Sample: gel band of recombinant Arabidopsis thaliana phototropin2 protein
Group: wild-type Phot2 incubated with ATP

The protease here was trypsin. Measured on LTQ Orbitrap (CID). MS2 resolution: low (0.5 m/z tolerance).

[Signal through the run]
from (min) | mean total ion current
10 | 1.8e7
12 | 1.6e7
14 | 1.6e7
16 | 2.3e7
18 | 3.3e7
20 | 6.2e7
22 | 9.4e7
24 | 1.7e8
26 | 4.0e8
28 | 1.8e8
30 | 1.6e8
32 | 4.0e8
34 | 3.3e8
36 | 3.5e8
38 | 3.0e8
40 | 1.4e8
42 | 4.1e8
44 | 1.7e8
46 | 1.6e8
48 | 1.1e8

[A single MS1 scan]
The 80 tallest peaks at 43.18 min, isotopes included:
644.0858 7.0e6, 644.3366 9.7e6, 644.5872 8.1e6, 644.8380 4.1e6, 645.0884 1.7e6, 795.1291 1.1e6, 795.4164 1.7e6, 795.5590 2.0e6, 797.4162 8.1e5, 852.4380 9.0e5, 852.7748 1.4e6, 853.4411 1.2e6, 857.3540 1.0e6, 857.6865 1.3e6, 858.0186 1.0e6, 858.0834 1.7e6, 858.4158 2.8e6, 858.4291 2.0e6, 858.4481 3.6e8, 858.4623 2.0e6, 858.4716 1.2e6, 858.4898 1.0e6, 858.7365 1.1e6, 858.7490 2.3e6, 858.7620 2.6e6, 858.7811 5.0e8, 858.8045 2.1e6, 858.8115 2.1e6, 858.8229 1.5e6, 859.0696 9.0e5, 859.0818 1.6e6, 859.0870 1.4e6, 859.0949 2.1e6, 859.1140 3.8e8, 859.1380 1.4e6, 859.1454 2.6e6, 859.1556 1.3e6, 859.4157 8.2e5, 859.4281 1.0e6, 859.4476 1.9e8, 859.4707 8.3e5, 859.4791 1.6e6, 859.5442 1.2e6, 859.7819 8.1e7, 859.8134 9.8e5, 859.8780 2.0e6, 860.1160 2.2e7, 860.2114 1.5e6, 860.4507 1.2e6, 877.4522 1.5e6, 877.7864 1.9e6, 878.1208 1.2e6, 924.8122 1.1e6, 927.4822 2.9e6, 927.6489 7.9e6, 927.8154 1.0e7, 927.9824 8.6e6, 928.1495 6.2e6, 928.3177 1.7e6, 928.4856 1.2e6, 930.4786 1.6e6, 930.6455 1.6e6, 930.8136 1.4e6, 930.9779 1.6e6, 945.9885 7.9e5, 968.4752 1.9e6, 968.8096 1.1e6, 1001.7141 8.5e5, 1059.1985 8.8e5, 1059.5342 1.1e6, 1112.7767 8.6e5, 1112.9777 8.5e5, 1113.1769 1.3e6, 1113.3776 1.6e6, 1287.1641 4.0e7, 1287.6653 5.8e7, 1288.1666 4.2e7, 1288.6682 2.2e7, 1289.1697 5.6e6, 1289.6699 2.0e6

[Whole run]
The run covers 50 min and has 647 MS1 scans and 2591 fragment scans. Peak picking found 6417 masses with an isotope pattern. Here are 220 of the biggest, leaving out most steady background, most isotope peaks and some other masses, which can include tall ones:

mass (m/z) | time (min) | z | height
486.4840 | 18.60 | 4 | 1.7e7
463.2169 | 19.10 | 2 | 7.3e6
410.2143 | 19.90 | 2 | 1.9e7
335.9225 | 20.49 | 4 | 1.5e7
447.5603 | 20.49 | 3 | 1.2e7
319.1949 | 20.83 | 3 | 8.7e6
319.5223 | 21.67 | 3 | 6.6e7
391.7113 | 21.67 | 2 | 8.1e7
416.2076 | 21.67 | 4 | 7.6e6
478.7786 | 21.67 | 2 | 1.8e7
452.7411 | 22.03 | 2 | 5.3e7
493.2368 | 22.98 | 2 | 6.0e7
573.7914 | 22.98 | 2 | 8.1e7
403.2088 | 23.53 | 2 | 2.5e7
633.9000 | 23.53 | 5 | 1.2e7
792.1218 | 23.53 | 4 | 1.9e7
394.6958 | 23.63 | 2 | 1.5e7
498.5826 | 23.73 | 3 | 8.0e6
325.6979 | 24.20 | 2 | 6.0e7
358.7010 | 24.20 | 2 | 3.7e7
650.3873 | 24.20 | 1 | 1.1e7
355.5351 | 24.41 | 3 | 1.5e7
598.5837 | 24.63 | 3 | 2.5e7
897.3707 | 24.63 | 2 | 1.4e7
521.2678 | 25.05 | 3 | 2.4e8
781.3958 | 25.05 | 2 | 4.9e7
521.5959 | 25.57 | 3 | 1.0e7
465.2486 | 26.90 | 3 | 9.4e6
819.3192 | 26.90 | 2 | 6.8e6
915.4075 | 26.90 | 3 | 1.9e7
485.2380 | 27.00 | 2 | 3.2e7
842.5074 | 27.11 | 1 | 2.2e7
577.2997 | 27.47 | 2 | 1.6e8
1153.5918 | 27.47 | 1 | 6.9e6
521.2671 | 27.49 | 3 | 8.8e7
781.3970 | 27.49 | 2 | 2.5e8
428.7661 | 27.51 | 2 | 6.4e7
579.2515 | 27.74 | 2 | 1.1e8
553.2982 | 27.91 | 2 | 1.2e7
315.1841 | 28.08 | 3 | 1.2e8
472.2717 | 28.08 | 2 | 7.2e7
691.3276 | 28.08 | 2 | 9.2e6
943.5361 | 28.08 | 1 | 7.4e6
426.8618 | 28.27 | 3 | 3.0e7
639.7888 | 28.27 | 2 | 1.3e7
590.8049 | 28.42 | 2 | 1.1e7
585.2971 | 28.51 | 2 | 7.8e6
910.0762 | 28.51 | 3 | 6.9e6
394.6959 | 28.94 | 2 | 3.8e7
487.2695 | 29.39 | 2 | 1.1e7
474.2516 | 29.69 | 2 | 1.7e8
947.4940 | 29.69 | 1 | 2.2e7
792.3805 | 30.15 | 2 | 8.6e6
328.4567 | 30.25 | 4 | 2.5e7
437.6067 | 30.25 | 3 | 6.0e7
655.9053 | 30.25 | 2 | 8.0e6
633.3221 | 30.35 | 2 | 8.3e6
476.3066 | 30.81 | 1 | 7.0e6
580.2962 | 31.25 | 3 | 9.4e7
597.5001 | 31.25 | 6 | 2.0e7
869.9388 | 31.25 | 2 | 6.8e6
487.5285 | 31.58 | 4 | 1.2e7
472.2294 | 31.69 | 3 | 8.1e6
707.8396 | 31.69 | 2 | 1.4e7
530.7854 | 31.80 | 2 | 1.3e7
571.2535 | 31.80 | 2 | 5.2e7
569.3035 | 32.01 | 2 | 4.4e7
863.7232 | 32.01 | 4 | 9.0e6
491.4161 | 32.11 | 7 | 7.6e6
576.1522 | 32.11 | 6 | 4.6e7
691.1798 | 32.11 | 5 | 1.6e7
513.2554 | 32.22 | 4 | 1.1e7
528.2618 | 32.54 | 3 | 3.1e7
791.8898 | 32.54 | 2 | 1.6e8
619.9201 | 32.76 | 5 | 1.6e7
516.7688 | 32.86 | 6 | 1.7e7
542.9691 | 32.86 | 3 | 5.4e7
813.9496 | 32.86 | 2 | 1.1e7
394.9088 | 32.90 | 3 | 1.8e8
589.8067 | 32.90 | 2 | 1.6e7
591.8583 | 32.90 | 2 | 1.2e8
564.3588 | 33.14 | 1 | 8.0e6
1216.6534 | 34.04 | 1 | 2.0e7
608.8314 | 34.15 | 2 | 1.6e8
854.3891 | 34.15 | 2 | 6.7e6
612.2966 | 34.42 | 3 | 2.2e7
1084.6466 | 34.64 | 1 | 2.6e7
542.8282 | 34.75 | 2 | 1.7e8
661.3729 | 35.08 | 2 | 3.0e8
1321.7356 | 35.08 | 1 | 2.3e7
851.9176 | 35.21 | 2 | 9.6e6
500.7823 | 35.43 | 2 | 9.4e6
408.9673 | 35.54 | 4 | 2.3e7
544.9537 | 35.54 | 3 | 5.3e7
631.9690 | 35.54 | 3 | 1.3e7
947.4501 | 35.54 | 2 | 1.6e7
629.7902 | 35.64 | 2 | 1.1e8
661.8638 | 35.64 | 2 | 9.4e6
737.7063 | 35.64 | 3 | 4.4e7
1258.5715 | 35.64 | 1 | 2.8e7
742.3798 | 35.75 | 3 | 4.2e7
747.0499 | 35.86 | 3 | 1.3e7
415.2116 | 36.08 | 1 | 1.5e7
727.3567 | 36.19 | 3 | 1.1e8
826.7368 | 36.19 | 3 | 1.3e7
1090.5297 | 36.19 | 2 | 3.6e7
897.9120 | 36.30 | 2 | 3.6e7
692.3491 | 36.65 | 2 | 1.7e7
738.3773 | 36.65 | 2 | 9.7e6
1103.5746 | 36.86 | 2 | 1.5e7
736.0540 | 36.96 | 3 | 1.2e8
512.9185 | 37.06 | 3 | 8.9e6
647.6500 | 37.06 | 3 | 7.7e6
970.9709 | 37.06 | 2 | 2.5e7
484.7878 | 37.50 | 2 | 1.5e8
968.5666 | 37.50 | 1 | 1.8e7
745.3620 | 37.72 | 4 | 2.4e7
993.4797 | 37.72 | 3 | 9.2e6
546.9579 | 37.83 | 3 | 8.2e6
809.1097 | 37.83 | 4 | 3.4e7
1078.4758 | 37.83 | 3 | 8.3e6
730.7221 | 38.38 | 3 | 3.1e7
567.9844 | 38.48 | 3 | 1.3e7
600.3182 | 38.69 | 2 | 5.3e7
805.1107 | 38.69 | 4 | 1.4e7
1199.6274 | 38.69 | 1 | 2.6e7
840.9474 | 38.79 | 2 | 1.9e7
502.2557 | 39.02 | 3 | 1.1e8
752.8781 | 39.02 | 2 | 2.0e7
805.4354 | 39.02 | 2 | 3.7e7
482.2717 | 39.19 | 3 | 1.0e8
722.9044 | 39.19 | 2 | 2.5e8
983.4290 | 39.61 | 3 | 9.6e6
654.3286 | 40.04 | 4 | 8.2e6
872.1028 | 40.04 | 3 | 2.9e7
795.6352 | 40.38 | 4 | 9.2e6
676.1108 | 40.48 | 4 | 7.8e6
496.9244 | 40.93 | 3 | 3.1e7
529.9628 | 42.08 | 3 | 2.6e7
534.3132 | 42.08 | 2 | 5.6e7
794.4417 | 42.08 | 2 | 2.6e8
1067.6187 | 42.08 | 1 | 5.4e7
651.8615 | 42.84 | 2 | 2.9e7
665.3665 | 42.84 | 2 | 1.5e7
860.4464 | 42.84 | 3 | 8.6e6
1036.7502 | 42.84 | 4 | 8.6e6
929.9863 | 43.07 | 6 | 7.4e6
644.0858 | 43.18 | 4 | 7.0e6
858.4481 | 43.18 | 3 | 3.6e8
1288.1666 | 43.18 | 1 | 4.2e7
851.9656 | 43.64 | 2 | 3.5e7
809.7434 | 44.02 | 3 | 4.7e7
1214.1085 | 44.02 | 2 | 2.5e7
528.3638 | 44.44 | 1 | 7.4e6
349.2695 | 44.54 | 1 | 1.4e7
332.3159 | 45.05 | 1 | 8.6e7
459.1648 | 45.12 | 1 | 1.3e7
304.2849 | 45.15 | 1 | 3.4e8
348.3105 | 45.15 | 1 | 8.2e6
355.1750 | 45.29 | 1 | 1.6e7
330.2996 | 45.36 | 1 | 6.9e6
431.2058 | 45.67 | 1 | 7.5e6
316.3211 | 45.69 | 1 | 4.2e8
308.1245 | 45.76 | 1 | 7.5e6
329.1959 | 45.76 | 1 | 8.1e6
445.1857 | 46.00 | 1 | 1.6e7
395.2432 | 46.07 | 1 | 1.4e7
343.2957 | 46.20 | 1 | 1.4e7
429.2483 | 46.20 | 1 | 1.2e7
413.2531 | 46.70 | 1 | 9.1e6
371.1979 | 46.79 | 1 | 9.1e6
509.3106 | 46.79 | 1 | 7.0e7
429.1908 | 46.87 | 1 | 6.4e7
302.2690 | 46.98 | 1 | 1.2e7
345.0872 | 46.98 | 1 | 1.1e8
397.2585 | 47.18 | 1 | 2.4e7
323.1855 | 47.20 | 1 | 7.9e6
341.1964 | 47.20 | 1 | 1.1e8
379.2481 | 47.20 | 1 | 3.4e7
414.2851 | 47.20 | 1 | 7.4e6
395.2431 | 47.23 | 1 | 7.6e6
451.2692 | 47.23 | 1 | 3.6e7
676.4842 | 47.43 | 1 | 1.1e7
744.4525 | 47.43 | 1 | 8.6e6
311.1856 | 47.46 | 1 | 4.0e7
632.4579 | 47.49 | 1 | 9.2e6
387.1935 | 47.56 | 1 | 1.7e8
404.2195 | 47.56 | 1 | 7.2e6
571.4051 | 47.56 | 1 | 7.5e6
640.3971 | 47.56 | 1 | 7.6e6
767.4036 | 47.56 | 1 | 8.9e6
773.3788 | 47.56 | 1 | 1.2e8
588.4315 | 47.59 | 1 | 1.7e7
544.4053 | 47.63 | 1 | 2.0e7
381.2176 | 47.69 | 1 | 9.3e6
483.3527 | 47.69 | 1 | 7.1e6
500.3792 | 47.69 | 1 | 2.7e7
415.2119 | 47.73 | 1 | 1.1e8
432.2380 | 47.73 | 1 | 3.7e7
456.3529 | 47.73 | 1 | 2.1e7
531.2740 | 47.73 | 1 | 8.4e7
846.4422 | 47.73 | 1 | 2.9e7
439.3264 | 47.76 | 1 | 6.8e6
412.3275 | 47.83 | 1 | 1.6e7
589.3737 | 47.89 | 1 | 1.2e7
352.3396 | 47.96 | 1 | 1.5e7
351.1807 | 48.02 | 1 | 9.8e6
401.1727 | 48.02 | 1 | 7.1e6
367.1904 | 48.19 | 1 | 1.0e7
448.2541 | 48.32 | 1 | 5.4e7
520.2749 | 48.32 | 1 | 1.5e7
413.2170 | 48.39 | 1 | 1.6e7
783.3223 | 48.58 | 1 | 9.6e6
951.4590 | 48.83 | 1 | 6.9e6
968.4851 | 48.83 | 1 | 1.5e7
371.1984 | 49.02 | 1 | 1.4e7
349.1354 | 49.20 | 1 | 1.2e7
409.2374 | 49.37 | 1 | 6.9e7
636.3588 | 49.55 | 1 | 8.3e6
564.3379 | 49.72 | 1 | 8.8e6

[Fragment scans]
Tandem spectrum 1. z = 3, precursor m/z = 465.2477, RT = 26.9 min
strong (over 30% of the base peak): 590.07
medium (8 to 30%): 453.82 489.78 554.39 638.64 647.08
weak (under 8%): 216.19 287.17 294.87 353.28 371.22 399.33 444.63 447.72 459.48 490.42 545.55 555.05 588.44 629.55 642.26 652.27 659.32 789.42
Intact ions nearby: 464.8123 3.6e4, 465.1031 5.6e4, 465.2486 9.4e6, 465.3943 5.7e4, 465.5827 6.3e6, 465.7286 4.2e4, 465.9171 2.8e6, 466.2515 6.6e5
Top candidate: TNAENEFVTIKK
Confidence in the match: 99%
Competing matches: none in contention
Protein: Keratin, type II cytoskeletal 1 (KRT1, P04264, Homo sapiens) (or a close relative), a common contaminant
Explained peaks: y5 at 588.44, y8++ at 489.78, y9++ at 554.39, y10++ at 590.07, y11++ at 647.08, b2 at 216.19, b3 at 287.17, b6 at 659.32, y9-H2O++ at 545.55, b4-NH3 at 399.33, precursor-H2O+++ at 459.48

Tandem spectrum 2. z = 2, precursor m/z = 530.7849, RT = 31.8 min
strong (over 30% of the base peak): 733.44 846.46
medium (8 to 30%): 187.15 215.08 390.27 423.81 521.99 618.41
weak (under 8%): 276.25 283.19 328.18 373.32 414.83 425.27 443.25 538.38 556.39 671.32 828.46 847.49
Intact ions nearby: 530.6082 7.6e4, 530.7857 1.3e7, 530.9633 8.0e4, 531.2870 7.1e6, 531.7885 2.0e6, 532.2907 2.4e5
Top candidate: TLLDIDNTR
Confidence in the match: 99%
Competing matches: none in contention
Protein: Keratin, type I cytoskeletal 9 (KRT9, P35527, Homo sapiens) (or a close relative), a common contaminant
Explained peaks: y2 at 276.25, y3 at 390.27, y5 at 618.41, y6 at 733.44, y7 at 846.46, y7++ at 423.81, b2 at 215.08, b3 at 328.18, b4 at 443.25, b5 at 556.39, b6 at 671.32, y7-H2O at 828.46, b4-H2O at 425.27, b5-H2O at 538.38, a2 at 187.15, precursor-H2O++ at 521.99, y7 13C at 847.49

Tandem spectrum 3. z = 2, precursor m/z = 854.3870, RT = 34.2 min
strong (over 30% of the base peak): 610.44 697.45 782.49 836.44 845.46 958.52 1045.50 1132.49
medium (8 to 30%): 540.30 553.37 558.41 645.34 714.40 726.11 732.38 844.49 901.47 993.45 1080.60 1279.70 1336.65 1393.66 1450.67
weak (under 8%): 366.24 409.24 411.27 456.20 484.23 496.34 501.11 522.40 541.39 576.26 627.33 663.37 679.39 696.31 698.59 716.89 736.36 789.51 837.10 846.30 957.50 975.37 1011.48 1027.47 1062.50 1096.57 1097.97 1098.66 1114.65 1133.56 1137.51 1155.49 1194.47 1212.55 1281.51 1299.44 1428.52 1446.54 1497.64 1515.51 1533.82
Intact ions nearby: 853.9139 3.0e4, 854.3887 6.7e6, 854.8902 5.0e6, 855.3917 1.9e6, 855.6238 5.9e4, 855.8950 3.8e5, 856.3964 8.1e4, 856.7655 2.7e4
Top candidate: GSLGGGFSSGGFSGGSFSR
Confidence in the match: 99%
Competing matches: none in contention
Protein: Keratin, type I cytoskeletal 10 (KRT10, P13645, Homo sapiens) (or a close relative), a common contaminant
Explained peaks: y3 at 409.24, y4 at 496.34, y5 at 553.37, y6 at 610.44, y7 at 697.45, y8 at 844.49, y9 at 901.47, y10 at 958.52, y11 at 1045.50, y12 at 1132.49, y13 at 1279.70, y14 at 1336.65, y15 at 1393.66, y16 at 1450.67, y16++ at 726.11, y17++ at 782.49, b7 at 576.26, b8 at 663.37, b12 at 1011.48, b13 at 1098.66, b14 at 1155.49, b15 at 1212.55, b18 at 1533.82, y7-H2O at 679.39, y11-H2O at 1027.47, y12-H2O at 1114.65, b6-H2O at 411.27, b7-H2O at 558.41, b8-H2O at 645.34, b9-H2O at 732.38, b10-H2O at 789.51, b12-H2O at 993.45, b13-H2O at 1080.60, b14-H2O at 1137.51, a11 at 836.44, precursor-H2O++ at 845.46, y7 13C at 698.59, y12 13C at 1133.56

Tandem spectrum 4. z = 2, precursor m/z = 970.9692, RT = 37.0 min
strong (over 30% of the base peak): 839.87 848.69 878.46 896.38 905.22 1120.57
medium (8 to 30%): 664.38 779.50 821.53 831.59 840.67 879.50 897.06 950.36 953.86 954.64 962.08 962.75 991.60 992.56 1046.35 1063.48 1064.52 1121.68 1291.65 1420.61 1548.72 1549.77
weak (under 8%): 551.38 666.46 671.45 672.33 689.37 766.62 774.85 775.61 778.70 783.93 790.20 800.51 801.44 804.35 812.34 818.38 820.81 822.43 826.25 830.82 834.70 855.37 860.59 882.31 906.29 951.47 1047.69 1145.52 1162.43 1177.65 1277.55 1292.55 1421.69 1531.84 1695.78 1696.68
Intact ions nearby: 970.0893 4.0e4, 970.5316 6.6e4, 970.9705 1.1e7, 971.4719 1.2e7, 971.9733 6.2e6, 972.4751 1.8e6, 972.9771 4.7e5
Top candidate: LGEHNIDVLEGNEQFIN
Confidence in the match: 99%
Competing matches: none in contention
Protein: Trypsin (P00761, Sus scrofa), a common contaminant
Explained peaks: y8 at 950.36, y9 at 1063.48, y11 at 1277.55, b5 at 551.38, b6 at 664.38, b7 at 779.50, b8 at 878.46, b9 at 991.60, b10 at 1120.57, b11 at 1177.65, b12 at 1291.65, b13 at 1420.61, b14 at 1548.72, b15 at 1695.78, b15++ at 848.69, b16++ at 905.22, y7-NH3 at 804.35, y10-NH3 at 1145.52, b8-H2O at 860.59, b14-NH3 at 1531.84, y7 or y14++ at 821.53, precursor-H2O++ at 962.08, precursor-NH3++ at 962.75, b8 13C at 879.50, y8 13C at 951.47, b9 13C at 992.56, y9 13C at 1064.52, b10 13C at 1121.68, b12 13C at 1292.55, b13 13C at 1421.69, b14 13C at 1549.77, b15 13C at 1696.68

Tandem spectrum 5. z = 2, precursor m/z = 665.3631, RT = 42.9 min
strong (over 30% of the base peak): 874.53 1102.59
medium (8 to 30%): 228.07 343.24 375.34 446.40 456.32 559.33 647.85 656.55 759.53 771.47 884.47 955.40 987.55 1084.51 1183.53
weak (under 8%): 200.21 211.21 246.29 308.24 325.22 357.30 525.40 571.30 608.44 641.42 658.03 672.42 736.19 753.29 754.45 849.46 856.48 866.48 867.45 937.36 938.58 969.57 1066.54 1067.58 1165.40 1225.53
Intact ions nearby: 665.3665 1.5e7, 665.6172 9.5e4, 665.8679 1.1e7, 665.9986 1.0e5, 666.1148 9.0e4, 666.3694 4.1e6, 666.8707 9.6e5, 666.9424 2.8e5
Top candidate: NLDLDSIIAEVK
Confidence in the match: 99%
Competing matches: none in contention
Protein: Keratin, type II cytoskeletal 2 epidermal (KRT2, P35908, Homo sapiens) (or a close relative), a common contaminant
Explained peaks: y2 at 246.29, y3 at 375.34, y4 at 446.40, y5 at 559.33, y6 at 672.42, y7 at 759.53, y8 at 874.53, y9 at 987.55, y10 at 1102.59, y11++ at 608.44, b2 at 228.07, b3 at 343.24, b4 at 456.32, b5 at 571.30, b7 at 771.47, b8 at 884.47, b9 at 955.40, b10 at 1084.51, b11 at 1183.53, y3-H2O at 357.30, y9-H2O at 969.57, b2-NH3 at 211.21, b3-H2O at 325.22, b7-H2O at 753.29, b8-H2O at 866.48, b8-NH3 at 867.45, b9-H2O at 937.36, b9-NH3 at 938.58, b10-H2O at 1066.54, b10-NH3 at 1067.58, a2 at 200.21, precursor-H2O++ at 656.55

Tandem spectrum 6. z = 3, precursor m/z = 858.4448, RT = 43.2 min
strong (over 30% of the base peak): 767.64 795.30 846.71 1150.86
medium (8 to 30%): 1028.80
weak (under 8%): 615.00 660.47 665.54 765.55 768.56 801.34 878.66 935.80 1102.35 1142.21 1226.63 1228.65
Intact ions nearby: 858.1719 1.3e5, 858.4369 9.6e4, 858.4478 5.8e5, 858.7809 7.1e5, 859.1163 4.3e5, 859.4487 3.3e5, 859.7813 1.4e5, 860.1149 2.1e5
Top candidate: DGTPFWNLLTVTPIKDDQGNTIK
Confidence in the match: 90%
Competing matches: none in contention
Protein: Phototropin-2 (PHOT2, P93025)
Explained peaks: y11 at 1228.65, y11++ at 615.00, y12++ at 665.54, y17++ at 935.80, y18++ at 1028.80, y19++ at 1102.35, y20++ at 1150.86, y20+++ at 767.64, y21-H2O+++ at 795.30

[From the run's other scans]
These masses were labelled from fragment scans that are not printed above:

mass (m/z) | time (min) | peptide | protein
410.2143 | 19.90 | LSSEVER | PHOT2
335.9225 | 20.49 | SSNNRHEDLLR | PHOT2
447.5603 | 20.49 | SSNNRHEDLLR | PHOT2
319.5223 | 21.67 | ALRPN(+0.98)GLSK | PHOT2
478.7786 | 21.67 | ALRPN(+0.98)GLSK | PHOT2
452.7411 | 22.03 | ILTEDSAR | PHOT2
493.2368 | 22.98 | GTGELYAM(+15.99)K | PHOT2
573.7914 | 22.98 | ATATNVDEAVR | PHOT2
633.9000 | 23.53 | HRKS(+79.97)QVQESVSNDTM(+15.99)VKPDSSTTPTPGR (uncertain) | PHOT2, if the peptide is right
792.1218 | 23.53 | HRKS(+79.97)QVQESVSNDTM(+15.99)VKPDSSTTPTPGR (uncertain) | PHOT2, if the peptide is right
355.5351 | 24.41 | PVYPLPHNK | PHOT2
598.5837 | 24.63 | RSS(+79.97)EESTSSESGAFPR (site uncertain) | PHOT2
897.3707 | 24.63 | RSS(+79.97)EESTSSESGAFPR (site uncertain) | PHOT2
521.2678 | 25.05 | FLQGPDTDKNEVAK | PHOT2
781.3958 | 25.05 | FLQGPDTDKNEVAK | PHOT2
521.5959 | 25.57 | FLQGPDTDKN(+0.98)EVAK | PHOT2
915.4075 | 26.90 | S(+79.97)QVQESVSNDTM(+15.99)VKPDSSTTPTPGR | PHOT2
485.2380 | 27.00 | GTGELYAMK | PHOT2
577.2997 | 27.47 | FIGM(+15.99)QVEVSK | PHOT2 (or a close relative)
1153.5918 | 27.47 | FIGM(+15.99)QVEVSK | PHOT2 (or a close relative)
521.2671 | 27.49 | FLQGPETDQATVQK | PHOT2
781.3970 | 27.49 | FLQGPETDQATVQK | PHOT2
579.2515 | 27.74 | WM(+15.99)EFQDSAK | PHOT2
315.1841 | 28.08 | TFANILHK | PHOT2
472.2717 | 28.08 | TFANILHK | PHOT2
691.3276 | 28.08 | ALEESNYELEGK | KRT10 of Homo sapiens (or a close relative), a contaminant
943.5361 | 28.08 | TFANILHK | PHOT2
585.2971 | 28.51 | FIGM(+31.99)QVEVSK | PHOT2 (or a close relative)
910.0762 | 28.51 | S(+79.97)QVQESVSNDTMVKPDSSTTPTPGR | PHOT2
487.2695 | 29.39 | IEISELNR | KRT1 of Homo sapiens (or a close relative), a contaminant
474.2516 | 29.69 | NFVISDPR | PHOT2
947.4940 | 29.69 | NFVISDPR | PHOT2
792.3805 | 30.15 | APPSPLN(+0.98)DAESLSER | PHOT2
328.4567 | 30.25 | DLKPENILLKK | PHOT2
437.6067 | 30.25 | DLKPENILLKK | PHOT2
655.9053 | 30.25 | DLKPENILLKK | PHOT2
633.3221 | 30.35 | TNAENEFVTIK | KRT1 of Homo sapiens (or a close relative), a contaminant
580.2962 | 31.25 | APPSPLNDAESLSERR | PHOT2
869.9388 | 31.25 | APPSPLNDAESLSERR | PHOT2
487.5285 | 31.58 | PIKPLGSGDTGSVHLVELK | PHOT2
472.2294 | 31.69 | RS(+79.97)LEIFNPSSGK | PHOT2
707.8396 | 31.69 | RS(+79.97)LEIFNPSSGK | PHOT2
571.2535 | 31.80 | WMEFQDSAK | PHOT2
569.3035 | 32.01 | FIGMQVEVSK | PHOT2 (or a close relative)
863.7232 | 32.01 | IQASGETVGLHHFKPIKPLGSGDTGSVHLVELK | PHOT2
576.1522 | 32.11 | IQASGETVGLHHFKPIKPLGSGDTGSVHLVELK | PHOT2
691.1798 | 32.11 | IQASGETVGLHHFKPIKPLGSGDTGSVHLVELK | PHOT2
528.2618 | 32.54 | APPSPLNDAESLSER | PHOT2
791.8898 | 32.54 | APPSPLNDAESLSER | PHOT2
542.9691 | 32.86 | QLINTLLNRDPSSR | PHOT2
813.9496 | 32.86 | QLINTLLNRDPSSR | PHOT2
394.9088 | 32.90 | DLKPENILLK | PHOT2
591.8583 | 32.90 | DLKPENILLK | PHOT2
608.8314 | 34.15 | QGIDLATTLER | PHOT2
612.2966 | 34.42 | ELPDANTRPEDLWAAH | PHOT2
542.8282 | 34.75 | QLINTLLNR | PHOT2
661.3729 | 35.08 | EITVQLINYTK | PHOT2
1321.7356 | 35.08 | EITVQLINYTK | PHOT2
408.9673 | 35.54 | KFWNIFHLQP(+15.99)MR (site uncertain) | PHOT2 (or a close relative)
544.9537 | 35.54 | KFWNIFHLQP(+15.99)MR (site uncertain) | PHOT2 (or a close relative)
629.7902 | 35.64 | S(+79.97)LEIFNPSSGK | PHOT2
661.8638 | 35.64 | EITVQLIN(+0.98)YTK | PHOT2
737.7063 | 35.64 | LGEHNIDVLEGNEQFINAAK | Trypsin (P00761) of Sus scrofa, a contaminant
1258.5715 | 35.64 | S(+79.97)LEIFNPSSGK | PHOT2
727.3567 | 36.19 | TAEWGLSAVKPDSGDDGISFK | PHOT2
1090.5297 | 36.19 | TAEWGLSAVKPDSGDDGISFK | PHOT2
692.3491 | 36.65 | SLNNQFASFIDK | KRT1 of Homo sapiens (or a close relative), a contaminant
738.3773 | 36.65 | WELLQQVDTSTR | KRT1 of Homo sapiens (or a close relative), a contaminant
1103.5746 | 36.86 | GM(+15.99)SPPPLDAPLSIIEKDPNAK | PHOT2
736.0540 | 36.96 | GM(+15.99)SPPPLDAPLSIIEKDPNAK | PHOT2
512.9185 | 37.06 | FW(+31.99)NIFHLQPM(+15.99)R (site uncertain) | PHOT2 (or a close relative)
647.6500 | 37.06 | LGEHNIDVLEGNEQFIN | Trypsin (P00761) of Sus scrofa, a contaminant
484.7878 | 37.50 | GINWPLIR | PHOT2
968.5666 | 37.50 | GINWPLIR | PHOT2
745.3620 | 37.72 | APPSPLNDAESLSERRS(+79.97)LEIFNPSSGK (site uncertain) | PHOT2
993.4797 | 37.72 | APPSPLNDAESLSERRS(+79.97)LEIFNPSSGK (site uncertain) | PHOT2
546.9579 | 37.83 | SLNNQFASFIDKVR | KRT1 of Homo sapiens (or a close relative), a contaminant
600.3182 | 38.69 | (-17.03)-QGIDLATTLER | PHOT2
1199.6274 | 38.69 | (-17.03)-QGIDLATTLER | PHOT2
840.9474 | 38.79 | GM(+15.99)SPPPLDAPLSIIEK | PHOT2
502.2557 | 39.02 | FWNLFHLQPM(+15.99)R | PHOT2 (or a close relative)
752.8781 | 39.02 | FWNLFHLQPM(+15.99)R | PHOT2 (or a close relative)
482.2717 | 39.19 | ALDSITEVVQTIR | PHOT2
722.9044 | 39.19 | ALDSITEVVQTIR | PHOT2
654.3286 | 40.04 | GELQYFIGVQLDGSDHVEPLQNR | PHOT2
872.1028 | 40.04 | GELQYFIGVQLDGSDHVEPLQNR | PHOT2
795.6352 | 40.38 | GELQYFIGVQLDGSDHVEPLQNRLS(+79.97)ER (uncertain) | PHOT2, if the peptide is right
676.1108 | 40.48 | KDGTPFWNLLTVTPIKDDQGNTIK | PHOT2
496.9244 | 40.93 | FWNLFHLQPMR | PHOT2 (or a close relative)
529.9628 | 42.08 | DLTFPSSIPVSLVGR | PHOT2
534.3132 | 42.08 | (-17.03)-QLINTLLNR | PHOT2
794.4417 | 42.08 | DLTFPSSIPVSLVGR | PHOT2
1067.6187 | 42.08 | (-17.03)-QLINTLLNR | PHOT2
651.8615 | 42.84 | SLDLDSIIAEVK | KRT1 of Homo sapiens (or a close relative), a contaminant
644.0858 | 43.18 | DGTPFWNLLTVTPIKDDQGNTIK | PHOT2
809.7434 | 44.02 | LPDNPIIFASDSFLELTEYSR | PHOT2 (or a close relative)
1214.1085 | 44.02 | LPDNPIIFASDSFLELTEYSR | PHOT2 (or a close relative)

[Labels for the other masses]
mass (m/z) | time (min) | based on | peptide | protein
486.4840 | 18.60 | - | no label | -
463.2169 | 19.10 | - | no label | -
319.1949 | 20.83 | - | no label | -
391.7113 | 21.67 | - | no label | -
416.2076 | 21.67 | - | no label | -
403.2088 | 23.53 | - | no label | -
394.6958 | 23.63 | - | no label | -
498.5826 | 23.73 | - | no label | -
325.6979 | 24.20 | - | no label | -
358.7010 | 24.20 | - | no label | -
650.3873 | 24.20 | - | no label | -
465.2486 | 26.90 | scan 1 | TNAENEFVTIKK | KRT1 of Homo sapiens (or a close relative), a contaminant
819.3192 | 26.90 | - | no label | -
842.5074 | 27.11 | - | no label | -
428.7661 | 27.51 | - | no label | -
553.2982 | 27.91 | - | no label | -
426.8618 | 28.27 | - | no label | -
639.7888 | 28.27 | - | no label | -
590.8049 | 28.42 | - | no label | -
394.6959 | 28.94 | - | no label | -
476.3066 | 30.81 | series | probably a PEG-type polymer or detergent, in a series with steps of C2H4O | -
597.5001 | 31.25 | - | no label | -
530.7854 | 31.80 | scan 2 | TLLDIDNTR | KRT9 of Homo sapiens (or a close relative), a contaminant
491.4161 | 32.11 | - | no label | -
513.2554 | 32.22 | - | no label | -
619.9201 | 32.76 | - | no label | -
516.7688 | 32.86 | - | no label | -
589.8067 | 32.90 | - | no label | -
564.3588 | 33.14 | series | probably a PEG-type polymer or detergent, in a series with steps of C2H4O | -
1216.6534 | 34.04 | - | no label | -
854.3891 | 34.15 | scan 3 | GSLGGGFSSGGFSGGSFSR | KRT10 of Homo sapiens (or a close relative), a contaminant
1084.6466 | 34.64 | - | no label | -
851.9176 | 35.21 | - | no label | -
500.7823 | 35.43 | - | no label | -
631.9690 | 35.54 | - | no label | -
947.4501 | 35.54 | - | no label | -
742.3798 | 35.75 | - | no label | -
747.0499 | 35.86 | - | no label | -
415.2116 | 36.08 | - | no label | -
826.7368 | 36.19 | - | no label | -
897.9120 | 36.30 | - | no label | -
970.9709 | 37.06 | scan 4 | LGEHNIDVLEGNEQFIN | Trypsin (P00761) of Sus scrofa, a contaminant
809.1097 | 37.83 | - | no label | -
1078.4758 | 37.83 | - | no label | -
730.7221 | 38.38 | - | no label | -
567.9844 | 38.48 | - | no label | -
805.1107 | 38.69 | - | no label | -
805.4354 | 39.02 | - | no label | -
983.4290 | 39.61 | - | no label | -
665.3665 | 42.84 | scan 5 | NLDLDSIIAEVK | KRT2 of Homo sapiens (or a close relative), a contaminant
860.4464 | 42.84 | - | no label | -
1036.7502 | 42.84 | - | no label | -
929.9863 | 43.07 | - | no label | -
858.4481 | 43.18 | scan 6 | DGTPFWNLLTVTPIKDDQGNTIK | PHOT2
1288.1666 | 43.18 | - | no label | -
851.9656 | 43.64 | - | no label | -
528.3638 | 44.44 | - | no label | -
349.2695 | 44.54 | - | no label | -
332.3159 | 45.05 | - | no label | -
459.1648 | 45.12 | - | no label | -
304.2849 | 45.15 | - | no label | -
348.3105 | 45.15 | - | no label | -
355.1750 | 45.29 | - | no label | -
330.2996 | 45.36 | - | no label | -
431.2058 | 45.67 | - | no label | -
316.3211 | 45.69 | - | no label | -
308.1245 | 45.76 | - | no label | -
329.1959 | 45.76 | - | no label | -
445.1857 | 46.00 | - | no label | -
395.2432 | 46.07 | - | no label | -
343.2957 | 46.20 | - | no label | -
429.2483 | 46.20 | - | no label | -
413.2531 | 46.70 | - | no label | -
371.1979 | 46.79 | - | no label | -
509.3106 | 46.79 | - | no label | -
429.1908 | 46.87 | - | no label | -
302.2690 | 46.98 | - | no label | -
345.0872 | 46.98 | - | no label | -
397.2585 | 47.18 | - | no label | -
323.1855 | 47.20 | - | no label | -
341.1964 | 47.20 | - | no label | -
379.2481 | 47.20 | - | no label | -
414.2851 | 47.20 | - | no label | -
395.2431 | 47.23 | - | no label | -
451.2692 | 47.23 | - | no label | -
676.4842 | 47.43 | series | probably a PEG-type polymer or detergent, in a series with steps of C2H4O | -
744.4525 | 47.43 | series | probably a PEG-type polymer or detergent, in a series with steps of C2H4O | -
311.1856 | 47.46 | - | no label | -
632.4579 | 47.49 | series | probably a PEG-type polymer or detergent, in a series with steps of C2H4O | -
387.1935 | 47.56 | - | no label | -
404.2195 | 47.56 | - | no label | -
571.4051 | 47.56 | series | probably a PEG-type polymer or detergent, in a series with steps of C2H4O | -
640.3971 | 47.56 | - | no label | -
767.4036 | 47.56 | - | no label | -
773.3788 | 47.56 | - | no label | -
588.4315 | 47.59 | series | probably a PEG-type polymer or detergent, in a series with steps of C2H4O | -
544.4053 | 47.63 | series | probably a PEG-type polymer or detergent, in a series with steps of C2H4O | -
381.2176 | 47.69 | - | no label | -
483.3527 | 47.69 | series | probably a PEG-type polymer or detergent, in a series with steps of C2H4O | -
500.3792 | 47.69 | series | probably a PEG-type polymer or detergent, in a series with steps of C2H4O | -
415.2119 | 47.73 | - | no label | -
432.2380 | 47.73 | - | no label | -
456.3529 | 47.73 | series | probably a PEG-type polymer or detergent, in a series with steps of C2H4O | -
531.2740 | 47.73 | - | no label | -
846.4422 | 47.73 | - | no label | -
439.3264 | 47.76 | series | probably a PEG-type polymer or detergent, in a series with steps of C2H4O | -
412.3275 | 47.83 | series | probably a PEG-type polymer or detergent, in a series with steps of C2H4O | -
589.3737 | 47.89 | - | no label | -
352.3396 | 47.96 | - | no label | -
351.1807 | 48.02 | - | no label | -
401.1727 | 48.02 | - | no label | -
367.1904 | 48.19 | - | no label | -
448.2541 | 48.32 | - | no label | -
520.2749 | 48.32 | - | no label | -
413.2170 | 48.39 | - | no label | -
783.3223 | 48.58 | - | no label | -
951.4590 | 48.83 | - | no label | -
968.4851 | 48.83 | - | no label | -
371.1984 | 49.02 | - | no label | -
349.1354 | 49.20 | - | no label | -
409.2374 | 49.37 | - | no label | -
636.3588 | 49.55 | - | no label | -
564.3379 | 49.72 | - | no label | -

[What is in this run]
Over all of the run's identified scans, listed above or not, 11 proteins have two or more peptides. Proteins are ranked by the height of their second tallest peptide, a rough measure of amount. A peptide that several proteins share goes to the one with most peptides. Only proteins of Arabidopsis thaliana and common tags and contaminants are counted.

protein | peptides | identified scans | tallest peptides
Phototropin-2 (PHOT2, P93025) | 148 | 626 | 3.6e8 3.0e8 2.6e8
Trypsin (P00761, Sus scrofa), a common contaminant | 13 | 32 | 1.9e8 4.4e7 2.5e7
Keratin, type II cytoskeletal 1 (KRT1, P04264, Homo sapiens), a common contaminant | 42 | 97 | 2.9e7 2.6e7 1.7e7
Keratin, type I cytoskeletal 10 (KRT10, P13645, Homo sapiens), a common contaminant | 26 | 52 | 9.2e6 8.0e6 7.3e6
Keratin, type II cytoskeletal 2 epidermal (KRT2, P35908, Homo sapiens), a common contaminant | 30 | 56 | 1.5e7 5.5e6 5.1e6
Keratin, type I cytoskeletal 9 (KRT9, P35527, Homo sapiens), a common contaminant | 25 | 60 | 1.3e7 4.9e6 4.5e6
Keratin, type II cytoskeletal 5 (KRT5, P13647, Homo sapiens), a common contaminant | 12 | 17 | 2.8e6 2.0e6 9.0e5
Keratin, type I cytoskeletal 14 (KRT14, P02533, Homo sapiens), a common contaminant | 8 | 11 | 2.3e6 1.1e6 7.4e5
Keratin, type II cytoskeletal 6A (KRT6A, P02538, Homo sapiens), a common contaminant | 10 | 14 | 1.1e6 8.0e5 7.9e5
Keratin, type I cytoskeletal 16 (KRT16, P08779, Homo sapiens), a common contaminant | 4 | 5 | 9.4e5 3.0e5 1.2e5
ADP-ribosyl cyclase/cyclic ADP-ribose hydrolase (A0A866WN22) | 2 | 3 | 2.3e5 5.1e4